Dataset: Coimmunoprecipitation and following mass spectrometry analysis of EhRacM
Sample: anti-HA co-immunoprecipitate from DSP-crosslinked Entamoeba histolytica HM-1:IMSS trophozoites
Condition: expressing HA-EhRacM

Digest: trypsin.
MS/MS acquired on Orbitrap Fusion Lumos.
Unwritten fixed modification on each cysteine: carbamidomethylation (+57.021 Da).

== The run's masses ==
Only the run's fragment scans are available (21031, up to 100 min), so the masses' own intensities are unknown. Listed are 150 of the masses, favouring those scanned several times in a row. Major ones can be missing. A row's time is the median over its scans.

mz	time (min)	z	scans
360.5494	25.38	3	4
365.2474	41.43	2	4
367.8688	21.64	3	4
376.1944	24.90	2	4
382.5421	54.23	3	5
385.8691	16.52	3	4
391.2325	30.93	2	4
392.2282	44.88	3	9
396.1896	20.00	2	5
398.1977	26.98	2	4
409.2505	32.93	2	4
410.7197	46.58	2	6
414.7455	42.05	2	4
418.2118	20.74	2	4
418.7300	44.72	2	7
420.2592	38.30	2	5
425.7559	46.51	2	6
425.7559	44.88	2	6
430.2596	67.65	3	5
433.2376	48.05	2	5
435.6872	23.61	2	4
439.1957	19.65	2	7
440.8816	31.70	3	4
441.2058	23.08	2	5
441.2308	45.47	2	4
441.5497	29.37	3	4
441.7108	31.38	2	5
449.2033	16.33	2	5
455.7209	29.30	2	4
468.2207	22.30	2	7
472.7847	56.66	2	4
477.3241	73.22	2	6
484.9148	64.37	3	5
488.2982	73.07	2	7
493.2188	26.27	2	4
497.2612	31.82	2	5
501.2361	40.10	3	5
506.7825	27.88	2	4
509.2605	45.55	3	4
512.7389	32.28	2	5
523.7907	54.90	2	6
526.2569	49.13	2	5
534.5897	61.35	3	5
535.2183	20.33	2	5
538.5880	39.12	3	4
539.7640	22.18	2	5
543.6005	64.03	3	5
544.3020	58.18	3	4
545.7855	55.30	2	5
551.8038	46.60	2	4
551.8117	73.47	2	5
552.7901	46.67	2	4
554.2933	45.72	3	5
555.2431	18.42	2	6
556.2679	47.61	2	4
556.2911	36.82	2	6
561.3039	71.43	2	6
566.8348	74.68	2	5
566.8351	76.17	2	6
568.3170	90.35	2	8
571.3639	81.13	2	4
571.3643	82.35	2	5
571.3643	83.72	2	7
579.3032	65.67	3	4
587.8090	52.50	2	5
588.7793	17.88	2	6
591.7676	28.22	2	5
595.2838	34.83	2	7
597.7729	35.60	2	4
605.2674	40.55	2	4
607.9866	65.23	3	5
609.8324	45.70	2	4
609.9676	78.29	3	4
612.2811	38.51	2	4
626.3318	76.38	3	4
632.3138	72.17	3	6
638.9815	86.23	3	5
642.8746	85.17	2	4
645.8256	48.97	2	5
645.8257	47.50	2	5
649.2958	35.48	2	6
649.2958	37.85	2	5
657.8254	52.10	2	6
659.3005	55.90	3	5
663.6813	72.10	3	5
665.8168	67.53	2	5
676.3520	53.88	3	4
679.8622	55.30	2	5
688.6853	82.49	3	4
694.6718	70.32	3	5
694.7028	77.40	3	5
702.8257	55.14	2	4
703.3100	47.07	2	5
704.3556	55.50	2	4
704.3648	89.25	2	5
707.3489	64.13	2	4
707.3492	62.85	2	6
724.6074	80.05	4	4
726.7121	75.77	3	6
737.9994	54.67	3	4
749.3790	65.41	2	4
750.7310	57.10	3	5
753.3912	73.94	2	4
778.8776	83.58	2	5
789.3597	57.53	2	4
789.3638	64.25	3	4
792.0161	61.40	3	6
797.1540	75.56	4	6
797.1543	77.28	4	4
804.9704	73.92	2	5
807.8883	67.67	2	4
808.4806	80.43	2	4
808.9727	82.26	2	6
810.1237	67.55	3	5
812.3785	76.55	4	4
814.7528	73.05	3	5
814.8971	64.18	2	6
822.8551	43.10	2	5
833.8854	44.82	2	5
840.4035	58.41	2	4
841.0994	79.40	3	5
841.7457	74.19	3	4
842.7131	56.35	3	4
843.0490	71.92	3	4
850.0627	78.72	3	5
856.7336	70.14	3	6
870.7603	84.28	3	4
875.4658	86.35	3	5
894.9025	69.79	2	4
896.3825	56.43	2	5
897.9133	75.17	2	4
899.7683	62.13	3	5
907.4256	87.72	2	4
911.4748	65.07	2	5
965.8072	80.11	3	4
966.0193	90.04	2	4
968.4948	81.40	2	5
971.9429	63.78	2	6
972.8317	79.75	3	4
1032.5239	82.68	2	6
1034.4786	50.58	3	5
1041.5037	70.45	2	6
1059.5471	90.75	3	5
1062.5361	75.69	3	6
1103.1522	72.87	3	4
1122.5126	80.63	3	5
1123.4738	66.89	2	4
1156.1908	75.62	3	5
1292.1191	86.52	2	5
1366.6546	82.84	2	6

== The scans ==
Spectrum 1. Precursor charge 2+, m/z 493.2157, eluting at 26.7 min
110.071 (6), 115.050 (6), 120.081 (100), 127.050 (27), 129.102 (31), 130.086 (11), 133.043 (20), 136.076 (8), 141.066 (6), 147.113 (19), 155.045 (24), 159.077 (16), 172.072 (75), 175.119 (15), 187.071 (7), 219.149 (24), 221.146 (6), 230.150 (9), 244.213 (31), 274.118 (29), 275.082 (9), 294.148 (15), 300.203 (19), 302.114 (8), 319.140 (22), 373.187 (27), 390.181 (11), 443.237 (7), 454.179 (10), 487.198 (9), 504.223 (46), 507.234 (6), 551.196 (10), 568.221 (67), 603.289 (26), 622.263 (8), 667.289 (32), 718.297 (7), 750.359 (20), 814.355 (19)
Fragment matches:
y1 +K	147.113
y2 +M(ox)	294.148
y3 +C	454.179
y4 +N	568.221
y5 +V	667.289
y6 +F	814.355
b2 +GN	172.072
b3 +F	319.140
y1-H2O	129.102
y1-NH3	130.086
y2-CH4SO	230.150
y3-CH4SO	390.181
y4-CH4SO	504.223
y4-NH3	551.196
y5-CH4SO	603.289
y6-CH4SO	750.359
b2-NH3	155.045
b3-NH3	302.114
internal NC	275.082
immonium F	120.081
immonium C(cam)	133.043
Proposed peptides:
#1 GNFVNCM(ox)K: 0.99
From: Mitochondrial carrier protein, putative (EHI_095150, C4M4S8)

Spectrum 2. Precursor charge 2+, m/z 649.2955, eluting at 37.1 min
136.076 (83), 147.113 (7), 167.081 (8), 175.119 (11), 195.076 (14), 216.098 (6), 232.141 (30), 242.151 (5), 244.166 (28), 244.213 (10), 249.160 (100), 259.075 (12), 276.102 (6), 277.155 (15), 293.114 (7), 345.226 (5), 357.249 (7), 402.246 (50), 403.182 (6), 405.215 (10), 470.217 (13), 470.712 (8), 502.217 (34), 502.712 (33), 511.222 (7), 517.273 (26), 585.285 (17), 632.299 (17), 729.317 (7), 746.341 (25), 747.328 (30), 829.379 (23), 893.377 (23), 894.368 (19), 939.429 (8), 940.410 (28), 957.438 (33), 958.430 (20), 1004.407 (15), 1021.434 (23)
Fragment matches:
y1 +R	175.119
y2 +G	232.141
y3 +I	345.226
y4 +G	402.246
y5 +D	517.273
y6 +D	632.299
y7 +N	746.341
y8 +M(ox)	893.377
y9 +Q	1021.434
y9++	511.222
b2 +YI	277.155
b3 +Q	405.215
y7-NH3	729.317
y8-CH4SO	829.379
y9-CH4SO	957.438
y9-NH3	1004.407
y9-H2O++	502.217
y9-NH3++	502.712
a2	249.160
internal IQ	242.151
internal QM(ox)	276.102
immonium Y	136.076
Proposed peptides:
#1 YIQM(ox)NDDGIGR: 0.99
From: Putative peroxiredoxin (P19476)

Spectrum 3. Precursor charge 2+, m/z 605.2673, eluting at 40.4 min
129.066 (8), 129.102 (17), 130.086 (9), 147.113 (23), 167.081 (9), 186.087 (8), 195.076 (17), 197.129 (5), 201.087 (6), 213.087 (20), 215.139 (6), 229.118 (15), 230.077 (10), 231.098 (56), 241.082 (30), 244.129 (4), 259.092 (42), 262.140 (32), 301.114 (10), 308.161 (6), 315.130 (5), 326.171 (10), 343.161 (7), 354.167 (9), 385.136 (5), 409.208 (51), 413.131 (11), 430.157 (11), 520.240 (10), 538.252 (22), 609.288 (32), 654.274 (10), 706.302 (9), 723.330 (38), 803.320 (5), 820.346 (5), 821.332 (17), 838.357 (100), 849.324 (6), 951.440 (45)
Fragment matches:
y1 +K	147.113
y2 +D	262.140
y3 +F	409.208
y4 +E	538.252
y5 +A	609.288
y6 +N	723.330
y7 +D	838.357
y8 +I	951.440
b2 +EE	259.092
y1-H2O	129.102
y1-NH3	130.086
y2-H2O	244.129
y4-H2O	520.240
y6-NH3	706.302
y7-H2O	820.346
y7-NH3	821.332
b2-H2O	241.082
b3-H2O	354.167
b6-H2O	654.274
a2	231.098
internal NA	186.087
internal AE	201.087
internal ID	229.118
internal DN	230.077
internal DNA	301.114
internal NAE	315.130
internal IDN	343.161
internal DNAE	430.157
Proposed peptides:
#1 EEIDNAEFDK: 0.99
From: Grainin 2 (EHI_167310, A0A8U0WPU5)

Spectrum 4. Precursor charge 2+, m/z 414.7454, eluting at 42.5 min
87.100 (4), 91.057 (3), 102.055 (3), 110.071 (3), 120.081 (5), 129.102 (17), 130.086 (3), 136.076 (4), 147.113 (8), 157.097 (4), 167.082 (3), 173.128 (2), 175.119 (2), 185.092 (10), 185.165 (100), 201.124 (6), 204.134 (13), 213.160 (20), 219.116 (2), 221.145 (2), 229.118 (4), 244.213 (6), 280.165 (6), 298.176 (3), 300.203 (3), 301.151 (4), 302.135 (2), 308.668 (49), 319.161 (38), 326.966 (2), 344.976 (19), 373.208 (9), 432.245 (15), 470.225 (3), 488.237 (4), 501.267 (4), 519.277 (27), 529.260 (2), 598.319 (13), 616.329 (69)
Fragment matches:
y1 +K	147.113
y2 +G	204.134
y3 +N(deam)	319.161
y4 +L	432.245
y5 +S	519.277
y6 +P	616.329
y6++	308.668
b2 +VI	213.160
y1-H2O	129.102
y1-NH3	130.086
y3-H2O	301.151
y3-NH3	302.135
y5-H2O	501.267
y6-H2O	598.319
a2	185.165
internal PS-CO	157.097
internal PS-H2O	167.082
internal SL-CO	173.128
internal PS	185.092
internal SL	201.124
internal LN(deam)	229.118
internal IPS-H2O	280.165
internal IPS	298.176
internal PSLN(deam)G	470.225
Proposed peptides:
#1 VIPSLN(deam)GK: 0.99
From: Glyceraldehyde-3-phosphate dehydrogenase (EHI_008200, C4LVR9)

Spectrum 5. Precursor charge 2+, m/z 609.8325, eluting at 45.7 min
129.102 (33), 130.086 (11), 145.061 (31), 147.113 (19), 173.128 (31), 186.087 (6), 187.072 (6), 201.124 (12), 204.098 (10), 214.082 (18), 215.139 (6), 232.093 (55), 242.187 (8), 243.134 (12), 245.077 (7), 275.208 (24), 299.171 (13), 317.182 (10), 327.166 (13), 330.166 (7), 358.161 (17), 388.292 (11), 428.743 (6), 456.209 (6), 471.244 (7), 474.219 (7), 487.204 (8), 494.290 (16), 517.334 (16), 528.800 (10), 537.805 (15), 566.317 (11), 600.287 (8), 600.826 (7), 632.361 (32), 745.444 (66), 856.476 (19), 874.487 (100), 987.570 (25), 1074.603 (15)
Fragment matches:
y1 +K	147.113
y2 +K	275.208
y3 +L	388.292
y4 +E	517.334
y5 +D	632.361
y6 +L	745.444
y7 +E	874.487
y8 +L	987.570
y8++	494.290
y9 +S	1074.603
y9++	537.805
y10++ +G	566.317
b2 +SG	145.061
b3 +S	232.093
b5 +LE	474.219
y1-H2O	129.102
y1-NH3	130.086
y7-H2O	856.476
y7-H2O++	428.743
y9-H2O++	528.800
b3-H2O	214.082
b4-H2O	327.166
b5-H2O	456.209
a3	204.098
precursor-H2O++	600.826
internal SL-CO	173.128
internal SL	201.124
internal LE-CO	215.139
internal LK	242.187
internal LE	243.134
internal DE	245.077
internal SLE	330.166
internal ELD	358.161
internal LELD	471.244
internal ELDE	487.204
Proposed peptides:
#1 SGSLELDELKK: 0.99
From: Grainin 1 (EHI_167300, C4MAF9)

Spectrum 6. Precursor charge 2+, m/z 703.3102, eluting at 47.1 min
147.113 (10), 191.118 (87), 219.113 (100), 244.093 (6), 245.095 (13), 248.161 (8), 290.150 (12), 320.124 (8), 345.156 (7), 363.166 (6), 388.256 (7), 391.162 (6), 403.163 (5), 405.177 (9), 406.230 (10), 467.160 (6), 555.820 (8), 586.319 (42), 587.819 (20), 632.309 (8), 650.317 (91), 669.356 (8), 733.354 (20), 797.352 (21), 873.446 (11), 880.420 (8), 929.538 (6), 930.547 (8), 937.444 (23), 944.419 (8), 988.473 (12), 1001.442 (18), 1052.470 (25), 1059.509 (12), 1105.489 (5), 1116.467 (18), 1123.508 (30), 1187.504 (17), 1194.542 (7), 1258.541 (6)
Fragment matches:
y1 +K	147.113
y2 +T	248.161
y4 +GT	406.230
y6 +PM(ox)	650.317
y7 +M(ox)	797.352
y8 +F	944.419
y9 +G	1001.442
y10 +D	1116.467
y11 +A	1187.504
y12 +A	1258.541
b2 +FA	219.113
b3 +A	290.150
b4 +D	405.177
y6-CH4SO	586.319
y6-H2O	632.309
y7-CH4SO	733.354
y8-CH4SO	880.420
y9-CH4SO	937.444
y10-CH4SO	1052.470
y11-CH4SO	1123.508
y12-CH4SO	1194.542
a2	191.118
internal ADG	244.093
internal M(ox)P	245.095
internal DGF	320.124
internal ADGF	391.162
internal PM(ox)GT	403.163
internal DGFM(ox)	467.160
Proposed peptides:
#1 FAADGFM(ox)PM(ox)GTTK: 0.99
From: pyruvate dehydrogenase (NADP(+)) (EHI_051060, C4LTX6)

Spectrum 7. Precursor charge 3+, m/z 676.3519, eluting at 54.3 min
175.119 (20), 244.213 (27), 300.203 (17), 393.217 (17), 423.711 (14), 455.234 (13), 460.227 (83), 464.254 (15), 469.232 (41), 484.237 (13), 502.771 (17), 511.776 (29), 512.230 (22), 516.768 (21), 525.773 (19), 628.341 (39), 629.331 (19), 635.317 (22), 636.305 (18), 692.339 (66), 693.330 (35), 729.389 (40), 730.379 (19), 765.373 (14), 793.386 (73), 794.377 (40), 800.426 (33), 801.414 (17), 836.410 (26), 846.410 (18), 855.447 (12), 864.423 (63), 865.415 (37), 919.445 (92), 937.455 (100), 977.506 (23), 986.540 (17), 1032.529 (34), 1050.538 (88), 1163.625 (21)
Fragment matches:
y3 +M(ox)VK	393.217
y4 +A	464.254
y6 +GN	635.317
y7 +G	692.339
y8 +T	793.386
y9 +A	864.423
y10 +L	977.506
b4	512.230
b7 +PGV	765.373
b8 +A	836.410
b9 +T	937.455
b9++	469.232
b10 +I	1050.538
b10++	525.773
b11 +L	1163.625
y7-CH4SO	628.341
y8-CH4SO	729.389
y9-CH4SO	800.426
y9-H2O	846.410
y9-H2O++	423.711
b9-H2O	919.445
b9-H2O++	460.227
b10-CH4SO	986.540
b10-H2O	1032.529
b10-H2O++	516.768
a4	484.237
Proposed peptides:
#1 LM(ox)NHPGVATILATGGNAM(ox)VK: 0.99
From: Aldehyde-alcohol dehydrogenase 2 (ADH2, Q24803)

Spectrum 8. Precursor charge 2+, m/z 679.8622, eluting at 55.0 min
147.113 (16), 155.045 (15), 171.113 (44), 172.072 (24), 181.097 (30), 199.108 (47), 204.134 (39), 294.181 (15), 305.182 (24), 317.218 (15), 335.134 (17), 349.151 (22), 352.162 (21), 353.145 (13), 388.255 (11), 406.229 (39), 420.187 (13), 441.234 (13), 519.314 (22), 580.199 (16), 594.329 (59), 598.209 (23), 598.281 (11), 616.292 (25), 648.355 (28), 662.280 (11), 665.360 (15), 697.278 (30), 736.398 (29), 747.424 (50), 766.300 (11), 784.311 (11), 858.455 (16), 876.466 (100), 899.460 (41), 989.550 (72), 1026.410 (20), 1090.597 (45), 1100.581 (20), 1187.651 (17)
Fragment matches:
y1 +K	147.113
y2 +G	204.134
y3 +T	305.182
y4 +T	406.229
y5 +I	519.314
y6 +E	648.355
y7 +V	747.424
y8 +E	876.466
y9 +I	989.550
y10 +T	1090.597
y11 +P	1187.651
y11++	594.329
b2 +GN	172.072
y8-H2O	858.455
b2-NH3	155.045
b4-H2O	352.162
b4-NH3	353.145
internal PT-CO	171.113
internal PT-H2O	181.097
internal PT	199.108
internal PTIE	441.234
Proposed peptides:
#1 GNPTIEVEITTGK: 0.99
From: Enolase 1 (ENO, P51555)
Likely interfering peptide: EDHSEVSNQLYANYAIGK [z=3] - y3 317.218, y4 388.255, b5 598.209, y6 665.360, b6 697.278, y7 736.398, b7 784.311, y8 899.460, b9 1026.410

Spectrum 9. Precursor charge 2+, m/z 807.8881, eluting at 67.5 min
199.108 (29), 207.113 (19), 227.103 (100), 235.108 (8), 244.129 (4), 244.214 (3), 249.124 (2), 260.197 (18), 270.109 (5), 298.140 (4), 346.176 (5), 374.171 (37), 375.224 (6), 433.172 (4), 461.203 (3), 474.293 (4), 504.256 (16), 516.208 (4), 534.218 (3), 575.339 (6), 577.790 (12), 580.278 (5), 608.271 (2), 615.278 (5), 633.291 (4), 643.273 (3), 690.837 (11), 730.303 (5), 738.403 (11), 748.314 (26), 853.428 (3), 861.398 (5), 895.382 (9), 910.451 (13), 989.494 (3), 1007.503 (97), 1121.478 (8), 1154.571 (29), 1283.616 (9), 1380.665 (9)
Fragment matches:
y2 +IK	260.197
y3 +D	375.224
y4 +V	474.293
y5 +T	575.339
y6 +Y	738.403
y7 +D	853.428
y8 +G	910.451
y9 +P	1007.503
y9++	504.256
y10 +F	1154.571
y10++	577.790
y11 +E	1283.616
y12 +P	1380.665
y12++	690.837
b2 +YA	235.108
b4 +PE	461.203
b5 +F	608.271
y9-H2O	989.494
a2	207.113
a5	580.278
internal PE-CO	199.108
internal PE	227.103
internal PGD	270.109
internal APE	298.140
internal PEF	374.171
internal PGDY	433.172
internal PGDYT	534.218
internal PGDYTV	633.291
internal PEFPGD	643.273
Proposed peptides:
#1 YAPEFPGDYTVDIK: 0.99
From: Actin binding protein, putative (EHI_104390, C4LZ50)

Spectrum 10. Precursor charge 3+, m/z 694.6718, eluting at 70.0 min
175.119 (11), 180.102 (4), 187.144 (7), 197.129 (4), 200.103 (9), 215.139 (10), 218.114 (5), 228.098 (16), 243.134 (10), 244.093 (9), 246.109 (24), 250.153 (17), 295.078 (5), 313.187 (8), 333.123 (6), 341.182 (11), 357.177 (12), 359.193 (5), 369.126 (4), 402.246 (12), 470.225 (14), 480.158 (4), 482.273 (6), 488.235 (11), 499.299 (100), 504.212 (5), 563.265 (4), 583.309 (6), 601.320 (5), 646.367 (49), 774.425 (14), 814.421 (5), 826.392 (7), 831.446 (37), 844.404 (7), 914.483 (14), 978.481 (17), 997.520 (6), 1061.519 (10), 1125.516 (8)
Fragment matches:
y1 +R	175.119
y4 +GGI	402.246
y5 +P	499.299
y5++	250.153
y6 +F	646.367
y7 +Q	774.425
y8 +G	831.446
y9 +M(ox)	978.481
y10 +M(ox)	1125.516
y10++	563.265
b3 +SGT	246.109
b4 +L	359.193
b5 +E	488.235
b6 +I	601.320
b8 +NE	844.404
y5-NH3	482.273
y8-NH3	814.421
y9-CH4SO	914.483
y10-CH4SO	1061.519
b3-H2O	228.098
b4-H2O	341.182
b5-H2O	470.225
b6-H2O	583.309
b8-H2O	826.392
a3	218.114
internal TL-CO	187.144
internal TL-H2O	197.129
internal TL	215.139
internal LE	243.134
internal NE	244.093
internal M(ox)M(ox)	295.078
internal M(ox)GQ	333.123
internal EIN	357.177
internal M(ox)M(ox)GQ	480.158
internal NELM(ox)	504.212
Proposed peptides:
#1 SGTLEINELM(ox)M(ox)GQFPGGIR: 0.99
From: EF-hand calcium-binding domain containing protein (EHI_060740, C4MBE2)

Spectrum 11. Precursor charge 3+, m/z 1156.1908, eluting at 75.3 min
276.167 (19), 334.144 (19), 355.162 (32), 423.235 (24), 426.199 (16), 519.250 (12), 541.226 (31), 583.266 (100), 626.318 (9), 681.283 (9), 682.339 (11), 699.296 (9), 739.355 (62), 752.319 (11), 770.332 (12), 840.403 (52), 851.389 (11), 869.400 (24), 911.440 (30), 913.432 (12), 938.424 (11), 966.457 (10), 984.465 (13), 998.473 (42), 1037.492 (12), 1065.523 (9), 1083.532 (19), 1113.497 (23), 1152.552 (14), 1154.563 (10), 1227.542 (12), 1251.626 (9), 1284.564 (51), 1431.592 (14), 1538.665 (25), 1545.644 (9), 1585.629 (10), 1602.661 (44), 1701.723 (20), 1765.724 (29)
Fragment matches:
y2 +TR	276.167
y3 +F	423.235
y4 +C	583.266
y5 +V	682.339
y6 +G	739.355
y7 +T	840.403
y8 +A	911.440
y9 +S	998.473
y10 +D	1113.497
y11 +N	1227.542
y12 +G	1284.564
y13 +M(ox)	1431.592
y14 +N	1545.644
y15 +G	1602.661
y16 +Y	1765.724
b9	913.432
b10 +A	984.465
b11 +V	1083.532
y15-CH4SO	1538.665
y15-NH3	1585.629
y16-CH4SO	1701.723
b10-H2O	966.457
b11-H2O	1065.523
b12-H2O	1152.552
b13-H2O	1251.626
internal VSM(ox)	334.144
internal PEQ	355.162
internal PEQA	426.199
internal PEQAD	541.226
Proposed peptides:
#1 ITPEQADGTAVSVVSM(ox)VYGNM(ox)GNDSATGVCFTR: 0.99
From: Pyruvate, phosphate dikinase (PPDK, P37213)

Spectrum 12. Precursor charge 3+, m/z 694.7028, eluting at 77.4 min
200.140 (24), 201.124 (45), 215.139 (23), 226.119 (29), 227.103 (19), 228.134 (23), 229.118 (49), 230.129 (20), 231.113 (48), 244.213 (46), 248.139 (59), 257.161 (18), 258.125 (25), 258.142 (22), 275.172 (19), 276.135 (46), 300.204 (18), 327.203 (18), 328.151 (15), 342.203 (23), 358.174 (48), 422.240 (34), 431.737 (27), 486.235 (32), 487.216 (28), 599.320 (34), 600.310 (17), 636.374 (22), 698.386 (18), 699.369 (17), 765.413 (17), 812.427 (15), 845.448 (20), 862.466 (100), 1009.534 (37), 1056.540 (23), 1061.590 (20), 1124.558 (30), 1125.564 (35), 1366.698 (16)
Fragment matches:
y2 +QK	275.172
y3 +F	422.240
y5 +TL	636.374
y6 +E	765.413
y7 +P	862.466
y7++	431.737
y8 +F	1009.534
y9 +D	1124.558
y11 +NK	1366.698
b2 +QF	276.135
y2-H2O	257.161
y2-NH3	258.142
b2-H2O	258.125
b3-NH3	358.174
b4-H2O	486.235
b4-NH3	487.216
b5-H2O	599.320
b6-H2O	698.386
b6-NH3	699.369
b7-H2O	812.427
b9-NH3	1056.540
a2	248.139
internal VE-CO	201.124
internal TL	215.139
internal PE	227.103
internal VE	229.118
internal LVN	327.203
internal PET	328.151
internal VEL	342.203
y9 iso1	1125.564
Proposed peptides:
#1 QFVELVNKDFPETLFQK: 0.99
From: Glycosyltransferase, putative (EHI_085980, C4M353)

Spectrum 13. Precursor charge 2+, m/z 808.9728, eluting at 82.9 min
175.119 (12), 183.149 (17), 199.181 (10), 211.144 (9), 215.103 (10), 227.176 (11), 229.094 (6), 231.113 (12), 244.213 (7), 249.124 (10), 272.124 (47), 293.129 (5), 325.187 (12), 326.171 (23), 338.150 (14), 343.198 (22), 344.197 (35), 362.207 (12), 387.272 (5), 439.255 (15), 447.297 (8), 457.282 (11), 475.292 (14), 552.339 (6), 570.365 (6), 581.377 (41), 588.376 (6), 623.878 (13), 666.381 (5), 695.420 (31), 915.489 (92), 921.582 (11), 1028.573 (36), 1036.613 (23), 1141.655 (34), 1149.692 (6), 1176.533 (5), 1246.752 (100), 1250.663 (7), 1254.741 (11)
Fragment matches:
y1 +R	175.119
y3 +VL	387.272
y5 +PP	581.377
y6 +N	695.420
y8 +LI	921.582
y9 +D	1036.613
y10 +L	1149.692
y11 +P	1246.752
y11++	623.878
b2 +VN(deam)	215.103
b3 +G	272.124
internal INP	325.187
internal PLD	326.171
internal PLDL	439.255
internal PLDLI	552.339
internal PLDLIN	666.381
Proposed peptides:
#1 VN(deam)GVPLDLINPPVLR: 0.98
From: 40S ribosomal protein S16, putative (EHI_160990, C4M2R7)
Likely interfering peptide: FTIIILPTQSDVLR [z=2] - b2 249.124, b3 362.207, b4 475.292, b5 588.376, y8 915.489, y9 1028.573, y10 1141.655, y11 1254.741

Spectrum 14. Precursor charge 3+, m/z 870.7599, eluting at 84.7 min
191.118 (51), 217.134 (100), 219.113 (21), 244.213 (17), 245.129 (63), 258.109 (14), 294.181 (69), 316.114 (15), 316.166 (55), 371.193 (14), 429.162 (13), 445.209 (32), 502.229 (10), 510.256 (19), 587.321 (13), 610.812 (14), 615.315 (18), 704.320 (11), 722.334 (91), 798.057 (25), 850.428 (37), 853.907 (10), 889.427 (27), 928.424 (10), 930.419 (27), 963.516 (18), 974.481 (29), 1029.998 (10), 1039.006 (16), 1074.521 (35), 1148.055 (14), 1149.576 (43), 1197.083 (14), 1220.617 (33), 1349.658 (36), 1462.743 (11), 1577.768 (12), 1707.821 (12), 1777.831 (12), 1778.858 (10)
Fragment matches:
y2 +FK	294.181
y4 +TD	510.256
y6 +PD	722.334
y7 +K	850.428
y8 +I	963.516
y10 +GE	1149.576
y11 +A	1220.617
y11++	610.812
y12 +E	1349.658
y13 +I	1462.743
y14 +D	1577.768
y15++ +E	853.907
y16++ +A	889.427
y18++ +GL	974.481
y19++ +E	1039.006
y20++ +A	1074.521
y21++ +F	1148.055
y22+++ +P	798.057
b2 +AF	219.113
b3 +P	316.166
y6-H2O	704.320
y19-H2O++	1029.998
a2	191.118
internal FP-CO	217.134
internal FP	245.129
internal AEG	258.109
internal AED	316.114
internal AEGL	371.193
internal PDTD	429.162
internal PFAE	445.209
internal PFAEG	502.229
internal PFAEGL	615.315
Proposed peptides:
#1 AFPFAEGLAEDIEAGEIKPDTDFK: 0.99
From: Elongation factor 2 (EHI_166810, B1N306)

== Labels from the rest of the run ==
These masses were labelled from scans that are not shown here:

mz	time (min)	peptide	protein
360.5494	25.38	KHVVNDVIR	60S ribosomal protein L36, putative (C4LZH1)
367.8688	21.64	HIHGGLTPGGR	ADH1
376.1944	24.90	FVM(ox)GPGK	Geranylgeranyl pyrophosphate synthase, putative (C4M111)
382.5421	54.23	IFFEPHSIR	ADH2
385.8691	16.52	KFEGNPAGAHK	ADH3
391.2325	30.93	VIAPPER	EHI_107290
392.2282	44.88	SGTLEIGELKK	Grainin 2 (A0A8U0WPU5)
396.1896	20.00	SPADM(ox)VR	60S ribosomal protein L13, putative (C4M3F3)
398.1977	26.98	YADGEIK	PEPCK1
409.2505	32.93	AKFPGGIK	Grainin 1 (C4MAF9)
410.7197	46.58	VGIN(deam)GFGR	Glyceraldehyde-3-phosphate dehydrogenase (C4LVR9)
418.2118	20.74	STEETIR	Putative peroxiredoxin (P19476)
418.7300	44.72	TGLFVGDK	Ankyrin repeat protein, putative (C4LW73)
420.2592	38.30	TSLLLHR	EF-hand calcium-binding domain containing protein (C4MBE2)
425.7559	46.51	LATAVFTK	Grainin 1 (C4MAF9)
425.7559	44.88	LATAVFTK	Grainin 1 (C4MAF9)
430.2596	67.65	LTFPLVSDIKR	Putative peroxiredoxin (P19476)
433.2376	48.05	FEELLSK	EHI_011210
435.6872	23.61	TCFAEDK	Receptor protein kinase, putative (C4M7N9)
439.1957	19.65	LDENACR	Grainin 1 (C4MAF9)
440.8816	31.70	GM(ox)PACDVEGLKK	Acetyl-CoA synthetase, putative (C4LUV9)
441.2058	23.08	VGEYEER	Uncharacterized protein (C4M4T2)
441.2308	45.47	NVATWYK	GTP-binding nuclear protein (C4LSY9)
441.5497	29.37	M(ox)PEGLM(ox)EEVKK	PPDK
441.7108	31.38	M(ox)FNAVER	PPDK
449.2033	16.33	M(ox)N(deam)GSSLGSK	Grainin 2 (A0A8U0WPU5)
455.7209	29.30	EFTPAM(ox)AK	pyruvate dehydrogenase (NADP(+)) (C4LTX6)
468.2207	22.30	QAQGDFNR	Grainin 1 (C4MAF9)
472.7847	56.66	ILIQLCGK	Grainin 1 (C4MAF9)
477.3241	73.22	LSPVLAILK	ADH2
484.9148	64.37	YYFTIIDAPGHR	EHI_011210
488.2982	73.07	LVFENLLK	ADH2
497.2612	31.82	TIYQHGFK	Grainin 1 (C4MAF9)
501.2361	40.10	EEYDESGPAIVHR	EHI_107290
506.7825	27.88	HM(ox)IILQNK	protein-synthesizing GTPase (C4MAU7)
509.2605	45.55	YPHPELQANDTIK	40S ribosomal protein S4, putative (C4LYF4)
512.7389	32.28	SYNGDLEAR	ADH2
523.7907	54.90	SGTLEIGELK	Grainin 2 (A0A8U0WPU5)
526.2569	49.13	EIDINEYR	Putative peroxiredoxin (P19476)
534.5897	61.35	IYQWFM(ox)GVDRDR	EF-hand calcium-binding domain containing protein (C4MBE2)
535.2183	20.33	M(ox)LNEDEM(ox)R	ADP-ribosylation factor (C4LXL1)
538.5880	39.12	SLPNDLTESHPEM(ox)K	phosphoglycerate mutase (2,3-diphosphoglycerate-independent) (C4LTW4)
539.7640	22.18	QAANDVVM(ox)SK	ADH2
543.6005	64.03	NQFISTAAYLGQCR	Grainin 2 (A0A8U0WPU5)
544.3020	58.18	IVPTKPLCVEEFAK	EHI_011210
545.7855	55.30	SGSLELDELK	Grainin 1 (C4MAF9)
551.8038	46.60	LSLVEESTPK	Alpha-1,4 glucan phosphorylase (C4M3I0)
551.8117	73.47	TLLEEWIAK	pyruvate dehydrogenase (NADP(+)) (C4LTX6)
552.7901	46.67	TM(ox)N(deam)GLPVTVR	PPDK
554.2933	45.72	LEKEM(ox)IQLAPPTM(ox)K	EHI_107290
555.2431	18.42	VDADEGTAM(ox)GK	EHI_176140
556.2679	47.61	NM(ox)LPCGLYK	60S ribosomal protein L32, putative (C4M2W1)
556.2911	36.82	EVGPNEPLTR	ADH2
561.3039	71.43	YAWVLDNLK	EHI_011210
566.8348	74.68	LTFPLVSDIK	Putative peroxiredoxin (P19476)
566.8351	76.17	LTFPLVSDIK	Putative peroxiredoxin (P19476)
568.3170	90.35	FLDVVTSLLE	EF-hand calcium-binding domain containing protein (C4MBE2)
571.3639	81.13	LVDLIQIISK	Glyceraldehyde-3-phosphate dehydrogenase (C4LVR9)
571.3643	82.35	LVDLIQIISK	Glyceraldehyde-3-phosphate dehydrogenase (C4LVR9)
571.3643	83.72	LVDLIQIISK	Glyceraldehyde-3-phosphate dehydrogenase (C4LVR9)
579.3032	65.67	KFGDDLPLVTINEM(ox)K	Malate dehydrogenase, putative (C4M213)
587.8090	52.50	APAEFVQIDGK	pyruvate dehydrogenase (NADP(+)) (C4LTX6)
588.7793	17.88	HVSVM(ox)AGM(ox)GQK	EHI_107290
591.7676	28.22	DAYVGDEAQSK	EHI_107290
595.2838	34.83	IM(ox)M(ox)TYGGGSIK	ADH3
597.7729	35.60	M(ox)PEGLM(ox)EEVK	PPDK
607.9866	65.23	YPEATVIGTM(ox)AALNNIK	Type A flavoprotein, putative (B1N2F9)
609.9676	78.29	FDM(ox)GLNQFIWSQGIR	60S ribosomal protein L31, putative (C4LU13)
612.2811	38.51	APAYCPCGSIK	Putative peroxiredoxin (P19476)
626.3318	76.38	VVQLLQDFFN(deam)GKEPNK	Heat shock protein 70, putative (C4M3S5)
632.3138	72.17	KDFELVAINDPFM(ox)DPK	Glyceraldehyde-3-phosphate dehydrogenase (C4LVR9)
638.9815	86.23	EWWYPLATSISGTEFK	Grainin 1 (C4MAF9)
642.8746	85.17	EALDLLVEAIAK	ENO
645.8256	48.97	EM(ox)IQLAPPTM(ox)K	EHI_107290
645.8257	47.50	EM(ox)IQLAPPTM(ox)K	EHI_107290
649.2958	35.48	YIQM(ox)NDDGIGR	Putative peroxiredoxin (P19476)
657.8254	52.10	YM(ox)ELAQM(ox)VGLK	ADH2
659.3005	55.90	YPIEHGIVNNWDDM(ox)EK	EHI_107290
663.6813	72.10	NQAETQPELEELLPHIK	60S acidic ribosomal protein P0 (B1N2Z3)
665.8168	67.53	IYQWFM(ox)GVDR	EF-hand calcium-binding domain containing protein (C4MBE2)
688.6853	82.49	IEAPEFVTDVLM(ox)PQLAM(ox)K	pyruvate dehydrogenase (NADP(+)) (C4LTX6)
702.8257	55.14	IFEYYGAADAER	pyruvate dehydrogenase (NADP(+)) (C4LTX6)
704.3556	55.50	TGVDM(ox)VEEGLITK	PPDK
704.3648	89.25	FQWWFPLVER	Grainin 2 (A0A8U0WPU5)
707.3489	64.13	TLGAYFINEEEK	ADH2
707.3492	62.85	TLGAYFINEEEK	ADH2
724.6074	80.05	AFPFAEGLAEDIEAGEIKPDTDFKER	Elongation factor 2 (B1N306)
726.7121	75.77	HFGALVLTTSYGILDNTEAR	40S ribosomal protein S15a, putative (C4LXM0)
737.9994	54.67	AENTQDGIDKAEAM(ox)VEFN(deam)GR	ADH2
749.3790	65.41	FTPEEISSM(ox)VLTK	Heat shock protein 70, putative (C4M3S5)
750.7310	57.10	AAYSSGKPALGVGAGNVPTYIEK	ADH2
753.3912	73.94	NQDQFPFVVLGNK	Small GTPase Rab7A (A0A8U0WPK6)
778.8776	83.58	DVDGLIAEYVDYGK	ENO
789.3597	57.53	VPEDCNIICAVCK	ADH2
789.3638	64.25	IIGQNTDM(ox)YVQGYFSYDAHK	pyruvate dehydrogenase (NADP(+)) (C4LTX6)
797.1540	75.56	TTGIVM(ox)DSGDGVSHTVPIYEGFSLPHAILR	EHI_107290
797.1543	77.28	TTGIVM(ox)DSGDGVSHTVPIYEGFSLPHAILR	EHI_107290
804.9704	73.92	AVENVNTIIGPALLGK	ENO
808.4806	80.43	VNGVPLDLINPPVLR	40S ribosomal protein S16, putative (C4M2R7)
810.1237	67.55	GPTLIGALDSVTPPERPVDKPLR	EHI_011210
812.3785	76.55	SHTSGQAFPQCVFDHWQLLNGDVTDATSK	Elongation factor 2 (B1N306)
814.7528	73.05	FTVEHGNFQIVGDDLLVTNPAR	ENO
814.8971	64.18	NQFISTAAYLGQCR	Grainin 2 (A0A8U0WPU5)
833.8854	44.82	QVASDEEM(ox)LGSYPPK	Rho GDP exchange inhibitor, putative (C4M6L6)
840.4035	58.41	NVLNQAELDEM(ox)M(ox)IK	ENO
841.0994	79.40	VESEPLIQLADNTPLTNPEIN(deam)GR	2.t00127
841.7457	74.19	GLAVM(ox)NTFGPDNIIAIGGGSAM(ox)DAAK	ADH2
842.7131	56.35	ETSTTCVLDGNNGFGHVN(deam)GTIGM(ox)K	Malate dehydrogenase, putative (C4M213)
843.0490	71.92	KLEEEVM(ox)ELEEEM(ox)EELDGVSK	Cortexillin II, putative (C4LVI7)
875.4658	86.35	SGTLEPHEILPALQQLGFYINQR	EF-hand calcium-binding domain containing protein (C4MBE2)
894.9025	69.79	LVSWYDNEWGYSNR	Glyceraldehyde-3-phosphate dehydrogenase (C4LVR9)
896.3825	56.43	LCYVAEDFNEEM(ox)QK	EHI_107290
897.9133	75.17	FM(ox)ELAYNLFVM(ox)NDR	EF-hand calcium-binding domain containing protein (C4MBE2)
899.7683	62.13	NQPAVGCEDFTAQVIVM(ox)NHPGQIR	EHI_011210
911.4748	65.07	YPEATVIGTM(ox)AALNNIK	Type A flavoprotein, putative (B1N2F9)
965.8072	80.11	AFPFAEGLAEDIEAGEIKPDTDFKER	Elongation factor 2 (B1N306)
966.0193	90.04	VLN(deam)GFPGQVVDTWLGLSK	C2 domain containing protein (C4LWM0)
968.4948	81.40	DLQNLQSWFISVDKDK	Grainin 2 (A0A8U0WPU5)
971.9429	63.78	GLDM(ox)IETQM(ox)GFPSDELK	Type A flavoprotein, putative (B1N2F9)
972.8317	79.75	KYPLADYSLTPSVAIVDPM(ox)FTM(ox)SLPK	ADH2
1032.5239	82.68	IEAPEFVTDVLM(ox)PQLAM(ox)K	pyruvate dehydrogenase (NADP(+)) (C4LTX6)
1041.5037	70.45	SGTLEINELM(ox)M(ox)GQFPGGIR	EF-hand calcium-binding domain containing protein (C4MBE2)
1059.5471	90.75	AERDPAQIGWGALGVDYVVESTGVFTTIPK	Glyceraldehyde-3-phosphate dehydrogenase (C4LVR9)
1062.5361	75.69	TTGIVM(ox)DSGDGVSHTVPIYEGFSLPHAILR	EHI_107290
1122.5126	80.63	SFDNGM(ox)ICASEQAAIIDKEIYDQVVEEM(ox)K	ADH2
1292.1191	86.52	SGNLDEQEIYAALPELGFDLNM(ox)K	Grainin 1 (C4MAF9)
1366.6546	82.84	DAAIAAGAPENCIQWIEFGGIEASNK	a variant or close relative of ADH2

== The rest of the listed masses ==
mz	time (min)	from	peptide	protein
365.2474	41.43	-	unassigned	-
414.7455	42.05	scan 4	VIPSLN(deam)GK	Glyceraldehyde-3-phosphate dehydrogenase (C4LVR9)
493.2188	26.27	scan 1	GNFVNCM(ox)K	Mitochondrial carrier protein, putative (C4M4S8)
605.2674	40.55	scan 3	EEIDNAEFDK	Grainin 2 (A0A8U0WPU5)
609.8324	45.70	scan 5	SGSLELDELKK	Grainin 1 (C4MAF9)
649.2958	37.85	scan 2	YIQM(ox)NDDGIGR	Putative peroxiredoxin (P19476)
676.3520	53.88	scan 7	LM(ox)NHPGVATILATGGNAM(ox)VK	ADH2
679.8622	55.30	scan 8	GNPTIEVEITTGK	ENO
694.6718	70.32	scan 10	SGTLEINELM(ox)M(ox)GQFPGGIR	EF-hand calcium-binding domain containing protein (C4MBE2)
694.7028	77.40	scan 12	QFVELVNKDFPETLFQK	Glycosyltransferase, putative (C4M353)
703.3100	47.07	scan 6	FAADGFM(ox)PM(ox)GTTK	pyruvate dehydrogenase (NADP(+)) (C4LTX6)
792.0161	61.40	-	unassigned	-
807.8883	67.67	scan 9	YAPEFPGDYTVDIK	Actin binding protein, putative (C4LZ50)
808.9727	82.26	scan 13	VN(deam)GVPLDLINPPVLR	40S ribosomal protein S16, putative (C4M2R7)
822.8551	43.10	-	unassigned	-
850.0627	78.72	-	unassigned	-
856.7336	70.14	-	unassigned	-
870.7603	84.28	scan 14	AFPFAEGLAEDIEAGEIKPDTDFK	Elongation factor 2 (B1N306)
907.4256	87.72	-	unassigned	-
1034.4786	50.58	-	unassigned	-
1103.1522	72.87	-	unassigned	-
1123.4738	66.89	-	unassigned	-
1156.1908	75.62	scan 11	ITPEQADGTAVSVVSM(ox)VYGNM(ox)GNDSATGVCFTR	PPDK

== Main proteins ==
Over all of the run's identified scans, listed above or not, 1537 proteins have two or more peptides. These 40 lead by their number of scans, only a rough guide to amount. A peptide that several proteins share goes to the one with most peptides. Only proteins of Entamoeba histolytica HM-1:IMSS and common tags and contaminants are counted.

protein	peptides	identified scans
Aldehyde-alcohol dehydrogenase 2 (ADH2, Q24803)	62	301
Myosin heavy chain (EHI_110180, C4LU72)	156	239
Actin (EHI_107290, P11426)	29	230
pyruvate dehydrogenase (NADP(+)) (EHI_051060, C4LTX6)	63	201
Glyceraldehyde-3-phosphate dehydrogenase (EHI_008200, C4LVR9)	24	200
Pyruvate, phosphate dikinase (PPDK, P37213)	60	179
Grainin 2 (EHI_167310, A0A8U0WPU5)	19	162
Grainin 1 (EHI_167300, C4MAF9)	18	150
PPi-type phosphoenolpyruvate carboxykinase 2 (PEPCK2, C4M1E4)	58	122
Uncharacterized protein (EHI_083620, C4M946)	78	116
Galactose/N-acetyl-D-galactosamine lectin heavy subunit 1 (hgl1, P32022)	76	115
Glycosyltransferase, putative (EHI_085980, C4M353)	59	114
Heat shock protein 70, putative (EHI_052860, C4M3S5)	37	109
Putative peroxiredoxin (P19476)	20	109
Elongation factor 1-alpha (EHI_011210, P31018)	29	104
Acetyl-CoA synthetase, putative (EHI_178960, C4LUV9)	49	101
EGF-like domain-containing protein (EHI_006980, A0A8U0WPN4)	55	94
Elongation factor 2 (EHI_166810, B1N306)	38	87
Enolase 1 (ENO, P51555)	21	87
Calponin homology domain protein, putative (EHI_199000, C4LWU6)	42	85
Type A flavoprotein, putative (EHI_096710, B1N2F9)	30	81
proton-translocating NAD(P)(+) transhydrogenase (EHI_014030, A0A8U0WPM4)	46	80
UDP-glucose:glycoprotein glucosyltransferase, putative (EHI_015280, C4M0W6)	55	74
Unconventional myosin IB (EHI_110810, C4LUC7)	42	74
1,4-alpha-glucan branching enzyme (EHI_106090, C4M384)	41	74
Filopodin, putative (EHI_080740, C4M9P2)	56	72
NAD(FAD)-dependent dehydrogenase, putative (EHI_099700, C4M6H3)	45	71
NADP-dependent alcohol dehydrogenase 3 (ADH3, Q24857)	26	70
EF-hand calcium-binding domain containing protein (EHI_060740, C4MBE2)	10	70
Malic enzyme, putative (EHI_044970, A0A8U0WNY6)	29	69
Nuclease domain containing protein (EHI_101240, C4M8B5)	49	68
J domain-containing protein (EHI_188910, C4M2V8)	47	64
Large ribosomal subunit protein uL4 (RPL4, O15594)	29	63
Filamin 2, putative (EHI_104630, C4LZ72)	34	62
TNase-like domain-containing protein (EHI_005150, C4M0A8)	49	60
WD domain containing protein (EHI_103410, A0A8U0WQ03)	44	60
Cdc48-like protein, putative (EHI_176970, C4LY22)	43	59
Cleavage and polyadenylation specificity factor subunit, putative (EHI_106110, C4M386)	43	58
Cell division cycle protein 48, putative (EHI_045120, C4LTC5)	39	57
Endoplasmic reticulum chaperone BIP (EHI_199590, C4M770)	35	55